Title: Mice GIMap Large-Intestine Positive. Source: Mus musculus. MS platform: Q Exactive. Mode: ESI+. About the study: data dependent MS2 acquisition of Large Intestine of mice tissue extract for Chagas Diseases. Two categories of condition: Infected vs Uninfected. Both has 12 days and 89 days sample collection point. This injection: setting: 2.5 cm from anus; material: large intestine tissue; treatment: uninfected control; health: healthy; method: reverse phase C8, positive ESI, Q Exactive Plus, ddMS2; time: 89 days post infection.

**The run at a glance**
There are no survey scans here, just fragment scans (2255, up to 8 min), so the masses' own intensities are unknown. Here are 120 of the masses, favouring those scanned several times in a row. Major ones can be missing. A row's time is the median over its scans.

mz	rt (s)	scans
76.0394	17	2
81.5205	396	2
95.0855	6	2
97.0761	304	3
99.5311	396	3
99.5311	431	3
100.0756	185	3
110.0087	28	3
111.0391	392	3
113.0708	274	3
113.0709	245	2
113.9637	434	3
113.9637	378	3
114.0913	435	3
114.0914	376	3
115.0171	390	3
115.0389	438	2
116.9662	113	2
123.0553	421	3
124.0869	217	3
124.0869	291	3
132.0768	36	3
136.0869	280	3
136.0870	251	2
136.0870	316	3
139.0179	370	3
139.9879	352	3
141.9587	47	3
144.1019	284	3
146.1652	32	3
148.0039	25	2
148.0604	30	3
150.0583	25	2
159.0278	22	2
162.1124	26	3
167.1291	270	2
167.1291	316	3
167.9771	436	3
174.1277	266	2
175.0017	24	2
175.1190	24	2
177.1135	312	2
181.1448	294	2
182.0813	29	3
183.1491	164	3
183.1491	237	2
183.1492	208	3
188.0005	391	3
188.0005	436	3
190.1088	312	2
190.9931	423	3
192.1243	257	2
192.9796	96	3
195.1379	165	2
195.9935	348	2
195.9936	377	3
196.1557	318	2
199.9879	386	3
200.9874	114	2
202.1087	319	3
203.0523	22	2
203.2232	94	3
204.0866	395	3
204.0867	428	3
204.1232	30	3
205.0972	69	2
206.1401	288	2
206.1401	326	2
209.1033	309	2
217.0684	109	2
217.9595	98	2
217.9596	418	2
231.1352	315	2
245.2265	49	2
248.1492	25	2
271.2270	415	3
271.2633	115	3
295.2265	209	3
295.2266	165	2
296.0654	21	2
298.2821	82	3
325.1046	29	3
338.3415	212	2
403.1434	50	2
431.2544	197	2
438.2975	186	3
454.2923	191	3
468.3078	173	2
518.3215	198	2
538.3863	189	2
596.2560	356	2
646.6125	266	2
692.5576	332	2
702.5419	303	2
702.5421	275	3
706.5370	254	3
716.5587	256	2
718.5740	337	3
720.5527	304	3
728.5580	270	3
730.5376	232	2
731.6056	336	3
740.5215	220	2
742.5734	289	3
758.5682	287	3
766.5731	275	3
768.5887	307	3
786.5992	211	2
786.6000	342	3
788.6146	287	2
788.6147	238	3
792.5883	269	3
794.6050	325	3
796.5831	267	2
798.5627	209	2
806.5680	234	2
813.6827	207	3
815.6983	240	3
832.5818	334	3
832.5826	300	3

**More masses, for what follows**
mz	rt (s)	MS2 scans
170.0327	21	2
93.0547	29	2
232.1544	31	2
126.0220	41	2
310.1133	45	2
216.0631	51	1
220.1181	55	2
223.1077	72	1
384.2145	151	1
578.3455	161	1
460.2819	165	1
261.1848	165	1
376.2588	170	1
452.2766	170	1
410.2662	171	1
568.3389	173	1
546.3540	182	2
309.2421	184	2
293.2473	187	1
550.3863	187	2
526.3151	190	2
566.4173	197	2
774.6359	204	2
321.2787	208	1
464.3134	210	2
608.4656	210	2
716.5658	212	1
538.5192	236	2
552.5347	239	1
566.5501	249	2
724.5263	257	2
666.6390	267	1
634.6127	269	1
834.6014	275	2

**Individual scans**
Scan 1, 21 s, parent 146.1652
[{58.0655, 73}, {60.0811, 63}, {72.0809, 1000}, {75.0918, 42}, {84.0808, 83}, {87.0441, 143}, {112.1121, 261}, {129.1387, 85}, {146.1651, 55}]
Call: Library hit: spermidine; C7H19N3; [M+H]+; NCCCCNCCCN. Belongs to Organonitrogen compounds.
Fragment ions: 146.1651: C7H20N3+ (precursor); 129.1387: C7H17N2+ (NH3 lost); 75.0918: C3H11N2+ (C4H9N lost); 72.0809: C4H10N+ (C3H10N2 lost); 58.0655: C3H8N+ (C4H12N2 lost)

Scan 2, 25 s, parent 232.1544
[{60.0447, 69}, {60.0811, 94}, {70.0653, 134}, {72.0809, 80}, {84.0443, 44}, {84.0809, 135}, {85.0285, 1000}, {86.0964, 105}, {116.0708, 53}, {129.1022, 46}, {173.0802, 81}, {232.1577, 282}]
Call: Lipid: CAR 4:0 (C11H21NO4, [M+H]+).
Fragment ions: 173.0802: C8H13O4+ (C3H9N lost); 116.0708: C5H10NO2+ (C6H12O2 lost); 86.0964: C5H12N+ (C6H10O4 lost); 85.0285: C4H5O2+ (C7H17NO2 lost); 84.0809: C5H10N+ (C6H12O4 lost); 84.0443: C4H6NO+ (C7H16O3 lost); 72.0809: C4H10N+ (C7H12O4 lost); 70.0653: C4H8N+ (C7H14O4 lost); 60.0811: C3H10N+ (C8H12O4 lost); 60.0447: C2H6NO+ (C9H16O3 lost)

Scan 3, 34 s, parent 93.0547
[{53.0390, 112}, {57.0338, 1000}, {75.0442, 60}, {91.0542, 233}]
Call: Tentatively Glycerol, OCC(O)CO (C3H8O3, [M+H]+). (p = 0.57). Likely class: Organooxygen compounds.
Ranked candidates for C3H8O3 [M+H]+: Glycerol, OCC(O)CO 57%; none of these 43%
Fragment ions: 75.0442: C3H7O2+ (H2O lost); 57.0338: C3H5O+ (2 H2O lost)

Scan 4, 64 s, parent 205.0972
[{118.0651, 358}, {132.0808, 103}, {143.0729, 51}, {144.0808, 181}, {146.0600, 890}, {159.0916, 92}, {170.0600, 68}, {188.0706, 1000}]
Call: C11H12N2O2, seen as [M+H]+. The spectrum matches Tryptophan, [nH]1cc(CC(N)C(=O)O)c2ccccc12 (MSI level 2). Belongs to Indoles and derivatives.
Fragment ions: 188.0706: C11H10NO2+ (NH3 lost); 170.0600: C11H8NO+ (H2O + NH3 lost); 159.0916: C10H11N2+ tryptophan immonium; 146.0600: C9H8NO+ (C2H5NO lost); 144.0808: C10H10N+ (CH3NO2 lost); 132.0808: C9H10N+ (C2H3NO2 lost); 118.0651: C8H8N+ (C3H5NO2 lost)

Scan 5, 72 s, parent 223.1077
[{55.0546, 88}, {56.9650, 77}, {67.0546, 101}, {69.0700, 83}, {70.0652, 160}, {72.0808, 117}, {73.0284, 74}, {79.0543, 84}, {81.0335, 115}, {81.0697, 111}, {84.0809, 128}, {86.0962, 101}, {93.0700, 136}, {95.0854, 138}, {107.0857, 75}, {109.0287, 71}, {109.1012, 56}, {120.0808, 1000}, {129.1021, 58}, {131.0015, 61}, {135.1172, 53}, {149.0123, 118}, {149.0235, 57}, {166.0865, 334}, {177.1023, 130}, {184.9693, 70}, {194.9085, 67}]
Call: Likely Glycyl-phenylalanine, NCC(=O)NC(Cc1ccccc1)C(=O)O or a close isomer (C11H14N2O3, [M+H]+). (p = 0.89). Likely class: Carboxylic acids and derivatives.
Fragment ions: 177.1023: C10H13N2O+ (CH2O2 lost); 166.0865: C9H12NO2+ (C2H3NO lost); 149.0235: C8H5O3+ (C3H10N2 lost); 135.1172: C10H15+ (CN2O3 lost); 120.0808: C8H10N+ (C3H5NO3 lost); 109.1012: C8H13+ (C3H2N2O3 lost); 109.0287: C6H5O2+ (C5H10N2O lost); 107.0857: C8H11+ (C3H4N2O3 lost); 95.0854: C7H11+ (C4H4N2O3 lost); 93.0700: C7H9+ (C4H6N2O3 lost); 86.0962: C5H12N+ (C6H3NO3 lost); 84.0809: C5H10N+ (C6H5NO3 lost); 81.0697: C6H9+ (C5H6N2O3 lost); 81.0335: C5H5O+ (C6H10N2O2 lost); 79.0543: C6H7+ (C5H8N2O3 lost); 73.0284: C3H5O2+ (C8H10N2O lost); 72.0808: C4H10N+ (C7H5NO3 lost); 70.0652: C4H8N+ (C7H7NO3 lost); 69.0700: C5H9+ (C6H6N2O3 lost); 67.0546: C5H7+ (C6H8N2O3 lost); 55.0546: C4H7+ (C7H8N2O3 lost)

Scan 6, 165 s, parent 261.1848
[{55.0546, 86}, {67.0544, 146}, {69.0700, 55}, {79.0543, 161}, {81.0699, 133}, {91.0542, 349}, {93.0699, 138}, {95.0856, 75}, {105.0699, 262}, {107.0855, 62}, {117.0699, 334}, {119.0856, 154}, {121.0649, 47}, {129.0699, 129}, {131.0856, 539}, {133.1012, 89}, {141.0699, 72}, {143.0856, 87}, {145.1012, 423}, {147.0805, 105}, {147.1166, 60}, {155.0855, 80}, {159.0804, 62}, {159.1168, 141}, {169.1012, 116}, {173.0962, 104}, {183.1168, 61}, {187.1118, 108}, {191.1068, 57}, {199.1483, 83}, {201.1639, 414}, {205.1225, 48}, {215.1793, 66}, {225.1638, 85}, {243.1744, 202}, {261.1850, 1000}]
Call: A weak lead: FA 17:4;O, C17H26O3, [M+H-H2O]+. (p = 0.53).
Fragment ions: 261.1850: C17H25O2+ (precursor); 243.1744: C17H23O+ (H2O lost); 225.1638: C17H21+ (2 H2O lost); 215.1793: C16H23+ (CH2O2 lost); 205.1225: C13H17O2+ (C4H8 lost); 201.1639: C15H21+ (C2H4O2 lost); 199.1483: C15H19+ (C2H6O2 lost); 191.1068: C12H15O2+ (C5H10 lost); 187.1118: C13H15O+ (C4H10O lost); 183.1168: C14H15+; 173.0962: C12H13O+ (C5H12O lost); 159.1168: C12H15+ (C5H10O2 lost); 159.0804: C11H11O+ (C6H14O lost); 147.1166: C11H15+ (C6H10O2 lost); 147.0805: C10H11O+ (C7H14O lost); 145.1012: C11H13+ (C6H12O2 lost); 143.0856: C11H11+ (C6H14O2 lost); 141.0699: C11H9+; 133.1012: C10H13+ (C7H12O2 lost); 131.0856: C10H11+ (C7H14O2 lost); 129.0699: C10H9+ (C7H16O2 lost); 121.0649: C8H9O+ (C9H16O lost); 119.0856: C9H11+ (C8H14O2 lost); 117.0699: C9H9+ (C8H16O2 lost); 107.0855: C8H11+ (C9H14O2 lost); 105.0699: C8H9+ (C9H16O2 lost); 95.0856: C7H11+ (C10H14O2 lost); 93.0699: C7H9+ (C10H16O2 lost); 91.0542: C7H7+ (C10H18O2 lost); 81.0699: C6H9+ (C11H16O2 lost); 79.0543: C6H7+ (C11H18O2 lost); 69.0700: C5H9+ (C12H16O2 lost); 67.0544: C5H7+ (C12H18O2 lost); 55.0546: C4H7+

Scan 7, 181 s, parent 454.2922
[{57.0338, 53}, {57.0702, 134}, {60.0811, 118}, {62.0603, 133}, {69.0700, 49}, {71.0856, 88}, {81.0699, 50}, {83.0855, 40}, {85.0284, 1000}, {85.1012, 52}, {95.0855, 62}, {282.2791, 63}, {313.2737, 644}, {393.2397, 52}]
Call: lysophosphatidylethanolamine; LPE 16:0; C21H44NO7P; [M+H]+.
Fragment ions: 393.2397: C19H38O6P+ (C2H7NO lost); 313.2737: C19H37O3+ (C2H8NO4P lost); 282.2791: C18H36NO+ (C3H9O6P lost); 95.0855: C7H11+; 85.1012: C6H13+; 85.0284: C4H5O2+; 83.0855: C6H11+; 81.0699: C6H9+; 71.0856: C5H11+; 69.0700: C5H9+; 62.0603: C2H8NO+; 57.0702: C4H9+; 57.0338: C3H5O+

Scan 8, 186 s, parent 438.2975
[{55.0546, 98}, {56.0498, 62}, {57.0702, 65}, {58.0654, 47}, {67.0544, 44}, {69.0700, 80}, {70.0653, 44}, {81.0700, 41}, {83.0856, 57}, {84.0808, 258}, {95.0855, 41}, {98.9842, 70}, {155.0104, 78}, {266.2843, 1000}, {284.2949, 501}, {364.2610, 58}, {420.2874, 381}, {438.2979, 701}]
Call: C21H44NO6P, [M+H]+: LPE O-16:1 or an isomer (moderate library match). Belongs to ether lysophosphatidylethanolamine.
Fragment ions: 438.2979: C21H45NO6P+ (precursor); 420.2874: C21H43NO5P+ (H2O lost); 364.2610: C18H39NO4P+ (C3H6O2 lost); 284.2949: C18H38NO+ (C3H7O5P lost); 266.2843: C18H36N+ (C3H9O6P lost); 155.0104: C3H8O5P+; 98.9842: H4O4P+; 95.0855: C7H11+; 84.0808: C5H10N+; 83.0856: C6H11+; 81.0700: C6H9+

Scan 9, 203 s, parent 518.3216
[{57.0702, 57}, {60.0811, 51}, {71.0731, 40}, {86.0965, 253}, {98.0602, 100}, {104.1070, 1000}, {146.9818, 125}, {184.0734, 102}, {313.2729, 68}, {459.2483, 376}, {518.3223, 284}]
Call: Lipid LPC 16:0 (C24H50NO7P, [M+Na]+), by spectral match. Compound class: lysophosphatidylcholine.
Fragment ions: 518.3223: C24H50NNaO7P+ (precursor); 459.2483: C21H41NaO7P+ (C3H9N lost); 313.2729: C19H37O3+; 146.9818: C2H5NaO4P+; 104.1070: C5H14NO+; 86.0965: C5H12N+; 60.0811: C3H10N+; 57.0702: C4H9+

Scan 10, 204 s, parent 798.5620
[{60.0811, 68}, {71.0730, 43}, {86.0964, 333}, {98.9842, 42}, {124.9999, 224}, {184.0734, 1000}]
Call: Lipid PC 36:4;O (C44H80NO9P, [M+H]+); chains and positions are not fixed. (p = 0.95).
Fragment ions: 184.0734: C5H15NO4P+; 124.9999: C2H6O4P+; 98.9842: H4O4P+; 86.0964: C5H12N+; 60.0811: C3H10N+

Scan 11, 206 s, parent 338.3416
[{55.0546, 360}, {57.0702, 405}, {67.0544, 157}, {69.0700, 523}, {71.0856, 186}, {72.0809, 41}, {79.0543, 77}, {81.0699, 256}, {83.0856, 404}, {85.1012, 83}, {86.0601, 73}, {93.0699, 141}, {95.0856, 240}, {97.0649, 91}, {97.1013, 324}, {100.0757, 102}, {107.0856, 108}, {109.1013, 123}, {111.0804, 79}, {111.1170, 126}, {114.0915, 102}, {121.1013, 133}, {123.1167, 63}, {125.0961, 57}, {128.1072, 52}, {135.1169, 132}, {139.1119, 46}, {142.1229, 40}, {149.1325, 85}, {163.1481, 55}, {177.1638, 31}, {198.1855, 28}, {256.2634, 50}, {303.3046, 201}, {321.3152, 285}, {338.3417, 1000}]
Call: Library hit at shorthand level: FA 22:1 amide | C22H43NO | [M+H]+. Compound class: fatty acid amide.
Fragment ions: 338.3417: C22H44NO+ (precursor); 321.3152: C22H41O+ (NH3 lost); 303.3046: C22H39+ (H2O + NH3 lost); 198.1855: C12H24NO+ (C10H20 lost); 177.1638: C13H21+; 163.1481: C12H19+; 149.1325: C11H17+; 142.1229: C8H16NO+ (C14H28 lost); 139.1119: C9H15O+ (C13H29N lost); 135.1169: C10H15+; 128.1072: C7H14NO+; 125.0961: C8H13O+; 123.1167: C9H15+; 121.1013: C9H13+; 114.0915: C6H12NO+; 111.1170: C8H15+; 111.0804: C7H11O+; 109.1013: C8H13+; 107.0856: C8H11+; 100.0757: C5H10NO+; 97.1013: C7H13+; 97.0649: C6H9O+; 95.0856: C7H11+; 93.0699: C7H9+; 86.0601: C4H8NO+; 85.1012: C6H13+; 83.0856: C6H11+; 81.0699: C6H9+; 79.0543: C6H7+; 71.0856: C5H11+; 69.0700: C5H9+; 67.0544: C5H7+; 57.0702: C4H9+; 55.0546: C4H7+

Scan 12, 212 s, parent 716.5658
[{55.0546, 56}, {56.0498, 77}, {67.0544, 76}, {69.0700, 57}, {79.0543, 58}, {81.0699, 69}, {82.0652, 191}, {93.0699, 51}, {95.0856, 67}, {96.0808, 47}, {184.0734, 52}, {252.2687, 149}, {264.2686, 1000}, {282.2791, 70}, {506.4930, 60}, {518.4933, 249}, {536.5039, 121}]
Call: Probably HexCer 34:1;O3, C40H77NO9, as [M+H]+. (p = 0.71).
Fragment ions: 536.5039: C34H66NO3+ (C6H12O6 lost); 518.4933: C34H64NO2+ (C6H14O7 lost); 506.4930: C33H64NO2+; 282.2791: C18H36NO+; 264.2686: C18H34N+; 252.2687: C17H34N+; 96.0808: C6H10N+; 95.0856: C7H11+; 93.0699: C7H9+; 82.0652: C5H8N+; 81.0699: C6H9+; 79.0543: C6H7+; 69.0700: C5H9+; 67.0544: C5H7+; 56.0498: C3H6N+; 55.0546: C4H7+

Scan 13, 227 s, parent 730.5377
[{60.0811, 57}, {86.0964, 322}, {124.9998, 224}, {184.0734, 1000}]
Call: PC 32:2, C40H76NO8P, [M+H]+; phosphatidylcholine by its class-specific fragments.
Fragment ions: 184.0734: C5H15NO4P+; 124.9998: C2H6O4P+; 86.0964: C5H12N+; 60.0811: C3H10N+

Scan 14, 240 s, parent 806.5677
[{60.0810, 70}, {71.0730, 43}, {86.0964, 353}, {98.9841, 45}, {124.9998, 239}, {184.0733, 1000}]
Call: phosphatidylcholine; PC 38:6; C46H80NO8P; [M+H]+.
Fragment ions: 184.0733: C5H15NO4P+; 124.9998: C2H6O4P+; 98.9841: H4O4P+; 86.0964: C5H12N+; 60.0810: C3H10N+

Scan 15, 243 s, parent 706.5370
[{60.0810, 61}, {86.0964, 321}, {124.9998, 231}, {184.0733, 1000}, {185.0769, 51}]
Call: PC 30:0, C38H76NO8P, [M+H]+; phosphatidylcholine by its class-specific fragments.
Fragment ions: 184.0733: C5H15NO4P+; 124.9998: C2H6O4P+; 86.0964: C5H12N+; 60.0810: C3H10N+

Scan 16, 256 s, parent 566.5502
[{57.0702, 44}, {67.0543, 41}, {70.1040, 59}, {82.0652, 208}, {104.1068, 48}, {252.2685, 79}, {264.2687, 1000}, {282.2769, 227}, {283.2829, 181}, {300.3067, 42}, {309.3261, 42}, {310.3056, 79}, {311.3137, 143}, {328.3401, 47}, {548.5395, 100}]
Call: C36H71NO3, [M+H]+: Cer 18:1;O2/18:0 or an isomer (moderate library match). (ceramide).
Fragment ions: 264.2687: C18H34N+; 252.2685: C17H34N+; 82.0652: C5H8N+; 67.0543: C5H7+

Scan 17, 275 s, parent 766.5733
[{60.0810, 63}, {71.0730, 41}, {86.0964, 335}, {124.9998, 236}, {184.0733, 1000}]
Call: Lipid: PC O-36:5 (C44H80NO7P, [M+H]+).
Fragment ions: 184.0733: C5H15NO4P+; 124.9998: C2H6O4P+; 86.0964: C5H12N+; 60.0810: C3H10N+

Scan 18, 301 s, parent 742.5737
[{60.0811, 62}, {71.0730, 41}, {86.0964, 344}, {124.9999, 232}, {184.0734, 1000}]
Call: Level 3: PC O-34:3 | C42H80NO7P | [M+H]+.
Fragment ions: 184.0734: C5H15NO4P+; 124.9999: C2H6O4P+; 86.0964: C5H12N+; 60.0811: C3H10N+

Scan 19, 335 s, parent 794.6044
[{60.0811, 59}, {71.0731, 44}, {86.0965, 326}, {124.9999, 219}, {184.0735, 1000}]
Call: Level 3: PC O-38:5 | C46H84NO7P | [M+H]+. Only the total of carbons and double bonds is known.
Fragment ions: 184.0735: C5H15NO4P+; 124.9999: C2H6O4P+; 86.0965: C5H12N+; 60.0811: C3H10N+

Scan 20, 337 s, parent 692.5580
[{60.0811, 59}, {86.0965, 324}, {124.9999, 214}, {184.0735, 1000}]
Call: Lipid: PC O-30:0 (C38H78NO7P, [M+H]+). Only the total of carbons and double bonds is known.
Fragment ions: 184.0735: C5H15NO4P+; 124.9999: C2H6O4P+; 86.0965: C5H12N+; 60.0811: C3H10N+

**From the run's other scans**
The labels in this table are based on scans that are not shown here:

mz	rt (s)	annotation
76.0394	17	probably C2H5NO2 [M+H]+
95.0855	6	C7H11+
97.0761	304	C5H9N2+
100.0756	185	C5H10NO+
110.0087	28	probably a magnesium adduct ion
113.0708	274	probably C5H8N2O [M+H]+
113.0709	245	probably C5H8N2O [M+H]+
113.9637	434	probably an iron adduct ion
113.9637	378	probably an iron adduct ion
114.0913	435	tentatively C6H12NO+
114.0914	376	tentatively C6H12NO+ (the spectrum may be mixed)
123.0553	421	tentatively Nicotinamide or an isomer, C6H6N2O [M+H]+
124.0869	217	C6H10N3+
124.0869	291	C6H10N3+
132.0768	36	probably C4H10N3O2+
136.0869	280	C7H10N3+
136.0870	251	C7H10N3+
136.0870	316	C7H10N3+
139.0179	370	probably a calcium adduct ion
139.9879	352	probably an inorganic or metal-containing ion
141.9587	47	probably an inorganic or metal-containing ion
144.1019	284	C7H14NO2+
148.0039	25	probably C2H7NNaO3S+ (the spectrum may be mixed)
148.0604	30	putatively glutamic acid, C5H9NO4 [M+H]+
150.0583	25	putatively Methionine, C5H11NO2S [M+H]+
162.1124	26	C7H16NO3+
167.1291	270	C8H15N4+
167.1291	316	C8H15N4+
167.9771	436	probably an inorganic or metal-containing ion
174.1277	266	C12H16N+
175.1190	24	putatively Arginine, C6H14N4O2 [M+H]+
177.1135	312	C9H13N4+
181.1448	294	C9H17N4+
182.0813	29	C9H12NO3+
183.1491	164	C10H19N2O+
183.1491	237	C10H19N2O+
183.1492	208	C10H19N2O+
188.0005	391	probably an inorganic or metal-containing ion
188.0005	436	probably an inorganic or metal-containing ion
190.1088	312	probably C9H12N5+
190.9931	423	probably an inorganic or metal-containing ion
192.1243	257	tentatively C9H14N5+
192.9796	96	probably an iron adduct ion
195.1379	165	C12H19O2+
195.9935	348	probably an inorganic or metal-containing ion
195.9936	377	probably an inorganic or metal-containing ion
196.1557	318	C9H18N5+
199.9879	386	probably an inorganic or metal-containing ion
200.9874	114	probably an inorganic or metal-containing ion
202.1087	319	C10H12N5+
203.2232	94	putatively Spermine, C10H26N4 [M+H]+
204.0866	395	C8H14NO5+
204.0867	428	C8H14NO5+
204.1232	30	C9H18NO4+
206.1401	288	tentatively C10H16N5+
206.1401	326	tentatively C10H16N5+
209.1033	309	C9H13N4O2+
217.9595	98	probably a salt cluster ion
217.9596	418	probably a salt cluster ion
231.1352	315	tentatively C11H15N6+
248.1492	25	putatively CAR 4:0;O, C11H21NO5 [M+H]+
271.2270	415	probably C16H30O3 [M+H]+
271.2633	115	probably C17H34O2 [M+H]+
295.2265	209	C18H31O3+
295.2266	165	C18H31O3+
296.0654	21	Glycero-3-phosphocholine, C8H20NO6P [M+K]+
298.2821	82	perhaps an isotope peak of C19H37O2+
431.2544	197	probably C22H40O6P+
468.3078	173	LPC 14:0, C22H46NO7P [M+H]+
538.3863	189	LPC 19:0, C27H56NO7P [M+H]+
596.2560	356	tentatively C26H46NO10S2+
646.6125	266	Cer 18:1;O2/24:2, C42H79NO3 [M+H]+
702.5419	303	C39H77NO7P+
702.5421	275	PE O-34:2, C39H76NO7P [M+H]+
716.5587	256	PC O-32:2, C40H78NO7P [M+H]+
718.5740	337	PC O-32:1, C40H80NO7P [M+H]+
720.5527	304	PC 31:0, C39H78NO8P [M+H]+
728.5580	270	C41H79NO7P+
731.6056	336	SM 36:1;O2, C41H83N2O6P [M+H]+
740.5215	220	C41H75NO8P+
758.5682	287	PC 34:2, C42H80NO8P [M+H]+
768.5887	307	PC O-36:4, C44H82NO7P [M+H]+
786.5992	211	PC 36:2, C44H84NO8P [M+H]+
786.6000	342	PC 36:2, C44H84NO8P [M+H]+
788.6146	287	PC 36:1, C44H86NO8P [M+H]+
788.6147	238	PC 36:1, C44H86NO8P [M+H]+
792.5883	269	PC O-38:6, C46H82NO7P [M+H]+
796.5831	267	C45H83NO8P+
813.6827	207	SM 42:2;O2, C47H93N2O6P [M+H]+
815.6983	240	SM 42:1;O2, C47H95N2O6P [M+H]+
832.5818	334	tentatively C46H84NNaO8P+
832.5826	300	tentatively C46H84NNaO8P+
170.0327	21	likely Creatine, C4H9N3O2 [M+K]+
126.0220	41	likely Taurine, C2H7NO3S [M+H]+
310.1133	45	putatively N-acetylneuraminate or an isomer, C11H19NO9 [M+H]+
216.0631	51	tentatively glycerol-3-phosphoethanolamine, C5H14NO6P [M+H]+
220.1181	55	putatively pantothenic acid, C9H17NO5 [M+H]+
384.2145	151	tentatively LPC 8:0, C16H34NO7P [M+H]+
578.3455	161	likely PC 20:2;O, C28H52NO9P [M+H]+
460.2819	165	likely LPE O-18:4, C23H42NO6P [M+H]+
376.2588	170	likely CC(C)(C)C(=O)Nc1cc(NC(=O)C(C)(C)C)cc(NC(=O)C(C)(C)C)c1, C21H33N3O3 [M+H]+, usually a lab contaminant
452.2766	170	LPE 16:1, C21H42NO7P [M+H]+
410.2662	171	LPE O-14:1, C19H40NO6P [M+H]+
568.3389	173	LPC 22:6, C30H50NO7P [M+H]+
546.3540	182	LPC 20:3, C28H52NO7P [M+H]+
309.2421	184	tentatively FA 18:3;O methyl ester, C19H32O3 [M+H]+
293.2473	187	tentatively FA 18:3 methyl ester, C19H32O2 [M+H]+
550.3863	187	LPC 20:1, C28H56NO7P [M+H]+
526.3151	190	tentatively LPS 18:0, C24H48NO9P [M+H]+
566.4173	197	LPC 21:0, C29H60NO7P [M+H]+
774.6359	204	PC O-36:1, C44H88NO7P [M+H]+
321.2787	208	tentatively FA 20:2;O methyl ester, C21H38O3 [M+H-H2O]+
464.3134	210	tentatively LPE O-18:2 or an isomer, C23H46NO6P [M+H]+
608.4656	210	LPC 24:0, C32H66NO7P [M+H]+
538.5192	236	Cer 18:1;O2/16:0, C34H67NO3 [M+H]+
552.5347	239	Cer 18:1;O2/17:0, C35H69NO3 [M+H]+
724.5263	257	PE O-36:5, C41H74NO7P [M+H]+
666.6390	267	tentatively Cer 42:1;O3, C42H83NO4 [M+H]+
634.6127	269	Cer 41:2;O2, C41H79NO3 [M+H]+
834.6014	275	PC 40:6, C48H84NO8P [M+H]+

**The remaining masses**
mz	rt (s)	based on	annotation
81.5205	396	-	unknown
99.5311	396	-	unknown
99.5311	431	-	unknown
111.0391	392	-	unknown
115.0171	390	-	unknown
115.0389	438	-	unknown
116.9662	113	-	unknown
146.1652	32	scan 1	putatively spermidine, C7H19N3 [M+H]+
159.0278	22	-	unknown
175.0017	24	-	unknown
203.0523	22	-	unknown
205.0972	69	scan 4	putatively Tryptophan, C11H12N2O2 [M+H]+
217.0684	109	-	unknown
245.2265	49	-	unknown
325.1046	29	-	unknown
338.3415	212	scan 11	putatively FA 22:1 amide, C22H43NO [M+H]+, usually a lab contaminant
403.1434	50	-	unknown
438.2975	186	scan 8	tentatively LPE O-16:1 or an isomer, C21H44NO6P [M+H]+
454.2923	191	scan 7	LPE 16:0, C21H44NO7P [M+H]+
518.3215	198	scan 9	putatively LPC 16:0, C24H50NO7P [M+Na]+
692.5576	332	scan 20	PC O-30:0, C38H78NO7P [M+H]+
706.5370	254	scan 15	PC 30:0, C38H76NO8P [M+H]+
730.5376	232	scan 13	PC 32:2, C40H76NO8P [M+H]+
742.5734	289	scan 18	PC O-34:3, C42H80NO7P [M+H]+
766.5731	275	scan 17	PC O-36:5, C44H80NO7P [M+H]+
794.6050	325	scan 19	PC O-38:5, C46H84NO7P [M+H]+
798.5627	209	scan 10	PC 36:4;O, C44H80NO9P [M+H]+
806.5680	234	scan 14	PC 38:6, C46H80NO8P [M+H]+
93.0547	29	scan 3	tentatively Glycerol, C3H8O3 [M+H]+
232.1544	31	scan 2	CAR 4:0, C11H21NO4 [M+H]+
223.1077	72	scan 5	likely Glycyl-phenylalanine or an isomer, C11H14N2O3 [M+H]+
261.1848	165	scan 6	tentatively FA 17:4;O, C17H26O3 [M+H-H2O]+
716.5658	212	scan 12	likely HexCer 34:1;O3, C40H77NO9 [M+H]+
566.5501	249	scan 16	tentatively Cer 18:1;O2/18:0 or an isomer, C36H71NO3 [M+H]+

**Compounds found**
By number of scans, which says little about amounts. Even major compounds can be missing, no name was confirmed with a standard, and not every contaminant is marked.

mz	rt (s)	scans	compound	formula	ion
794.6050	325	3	PC O-38:5	C46H84NO7P	[M+H]+
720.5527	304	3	PC 31:0	C39H78NO8P	[M+H]+
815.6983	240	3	SM 42:1;O2	C47H95N2O6P	[M+H]+
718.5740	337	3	PC O-32:1	C40H80NO7P	[M+H]+
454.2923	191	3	LPE 16:0	C21H44NO7P	[M+H]+
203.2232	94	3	putatively Spermine	C10H26N4	[M+H]+
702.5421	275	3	PE O-34:2	C39H76NO7P	[M+H]+
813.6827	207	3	SM 42:2;O2	C47H93N2O6P	[M+H]+
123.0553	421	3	tentatively Nicotinamide or an isomer	C6H6N2O	[M+H]+
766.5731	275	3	PC O-36:5	C44H80NO7P	[M+H]+
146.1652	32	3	putatively spermidine	C7H19N3	[M+H]+
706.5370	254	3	PC 30:0	C38H76NO8P	[M+H]+
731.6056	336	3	SM 36:1;O2	C41H83N2O6P	[M+H]+
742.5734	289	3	PC O-34:3	C42H80NO7P	[M+H]+
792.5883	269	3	PC O-38:6	C46H82NO7P	[M+H]+
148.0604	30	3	putatively glutamic acid	C5H9NO4	[M+H]+
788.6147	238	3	PC 36:1	C44H86NO8P	[M+H]+
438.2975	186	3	tentatively LPE O-16:1 or an isomer	C21H44NO6P	[M+H]+
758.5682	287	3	PC 34:2	C42H80NO8P	[M+H]+
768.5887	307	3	PC O-36:4	C44H82NO7P	[M+H]+
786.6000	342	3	PC 36:2	C44H84NO8P	[M+H]+
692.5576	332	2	PC O-30:0	C38H78NO7P	[M+H]+
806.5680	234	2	PC 38:6	C46H80NO8P	[M+H]+
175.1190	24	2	putatively Arginine	C6H14N4O2	[M+H]+
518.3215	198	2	putatively LPC 16:0	C24H50NO7P	[M+Na]+
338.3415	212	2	putatively FA 22:1 amide, usually a lab contaminant	C22H43NO	[M+H]+
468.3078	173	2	LPC 14:0	C22H46NO7P	[M+H]+
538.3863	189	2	LPC 19:0	C27H56NO7P	[M+H]+
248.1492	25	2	putatively CAR 4:0;O	C11H21NO5	[M+H]+
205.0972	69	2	putatively Tryptophan	C11H12N2O2	[M+H]+
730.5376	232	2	PC 32:2	C40H76NO8P	[M+H]+
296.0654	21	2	Glycero-3-phosphocholine	C8H20NO6P	[M+K]+
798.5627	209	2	PC 36:4;O	C44H80NO9P	[M+H]+
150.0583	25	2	putatively Methionine	C5H11NO2S	[M+H]+
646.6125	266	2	Cer 18:1;O2/24:2	C42H79NO3	[M+H]+
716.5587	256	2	PC O-32:2	C40H78NO7P	[M+H]+
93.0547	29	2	tentatively Glycerol	C3H8O3	[M+H]+
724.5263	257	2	PE O-36:5	C41H74NO7P	[M+H]+
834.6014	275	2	PC 40:6	C48H84NO8P	[M+H]+
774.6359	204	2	PC O-36:1	C44H88NO7P	[M+H]+
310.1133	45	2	putatively N-acetylneuraminate or an isomer	C11H19NO9	[M+H]+
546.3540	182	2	LPC 20:3	C28H52NO7P	[M+H]+
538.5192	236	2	Cer 18:1;O2/16:0	C34H67NO3	[M+H]+
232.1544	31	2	CAR 4:0	C11H21NO4	[M+H]+
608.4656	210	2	LPC 24:0	C32H66NO7P	[M+H]+
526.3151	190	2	tentatively LPS 18:0	C24H48NO9P	[M+H]+
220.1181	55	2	putatively pantothenic acid	C9H17NO5	[M+H]+
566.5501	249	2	tentatively Cer 18:1;O2/18:0 or an isomer	C36H71NO3	[M+H]+
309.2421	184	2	tentatively FA 18:3;O methyl ester	C19H32O3	[M+H]+
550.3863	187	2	LPC 20:1	C28H56NO7P	[M+H]+
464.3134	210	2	tentatively LPE O-18:2 or an isomer	C23H46NO6P	[M+H]+
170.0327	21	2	likely Creatine	C4H9N3O2	[M+K]+
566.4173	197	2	LPC 21:0	C29H60NO7P	[M+H]+
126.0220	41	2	likely Taurine	C2H7NO3S	[M+H]+
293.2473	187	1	tentatively FA 18:3 methyl ester	C19H32O2	[M+H]+
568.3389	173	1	LPC 22:6	C30H50NO7P	[M+H]+
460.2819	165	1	likely LPE O-18:4	C23H42NO6P	[M+H]+
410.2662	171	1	LPE O-14:1	C19H40NO6P	[M+H]+
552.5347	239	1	Cer 18:1;O2/17:0	C35H69NO3	[M+H]+
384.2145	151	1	tentatively LPC 8:0	C16H34NO7P	[M+H]+
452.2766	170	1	LPE 16:1	C21H42NO7P	[M+H]+
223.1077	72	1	likely Glycyl-phenylalanine or an isomer	C11H14N2O3	[M+H]+
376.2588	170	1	likely CC(C)(C)C(=O)Nc1cc(NC(=O)C(C)(C)C)cc(NC(=O)C(C)(C)C)c1, usually a lab contaminant	C21H33N3O3	[M+H]+
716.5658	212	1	likely HexCer 34:1;O3	C40H77NO9	[M+H]+
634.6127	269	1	Cer 41:2;O2	C41H79NO3	[M+H]+
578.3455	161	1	likely PC 20:2;O	C28H52NO9P	[M+H]+
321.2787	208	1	tentatively FA 20:2;O methyl ester	C21H38O3	[M+H-H2O]+
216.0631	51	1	tentatively glycerol-3-phosphoethanolamine	C5H14NO6P	[M+H]+
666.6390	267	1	tentatively Cer 42:1;O3	C42H83NO4	[M+H]+
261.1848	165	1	tentatively FA 17:4;O	C17H26O3	[M+H-H2O]+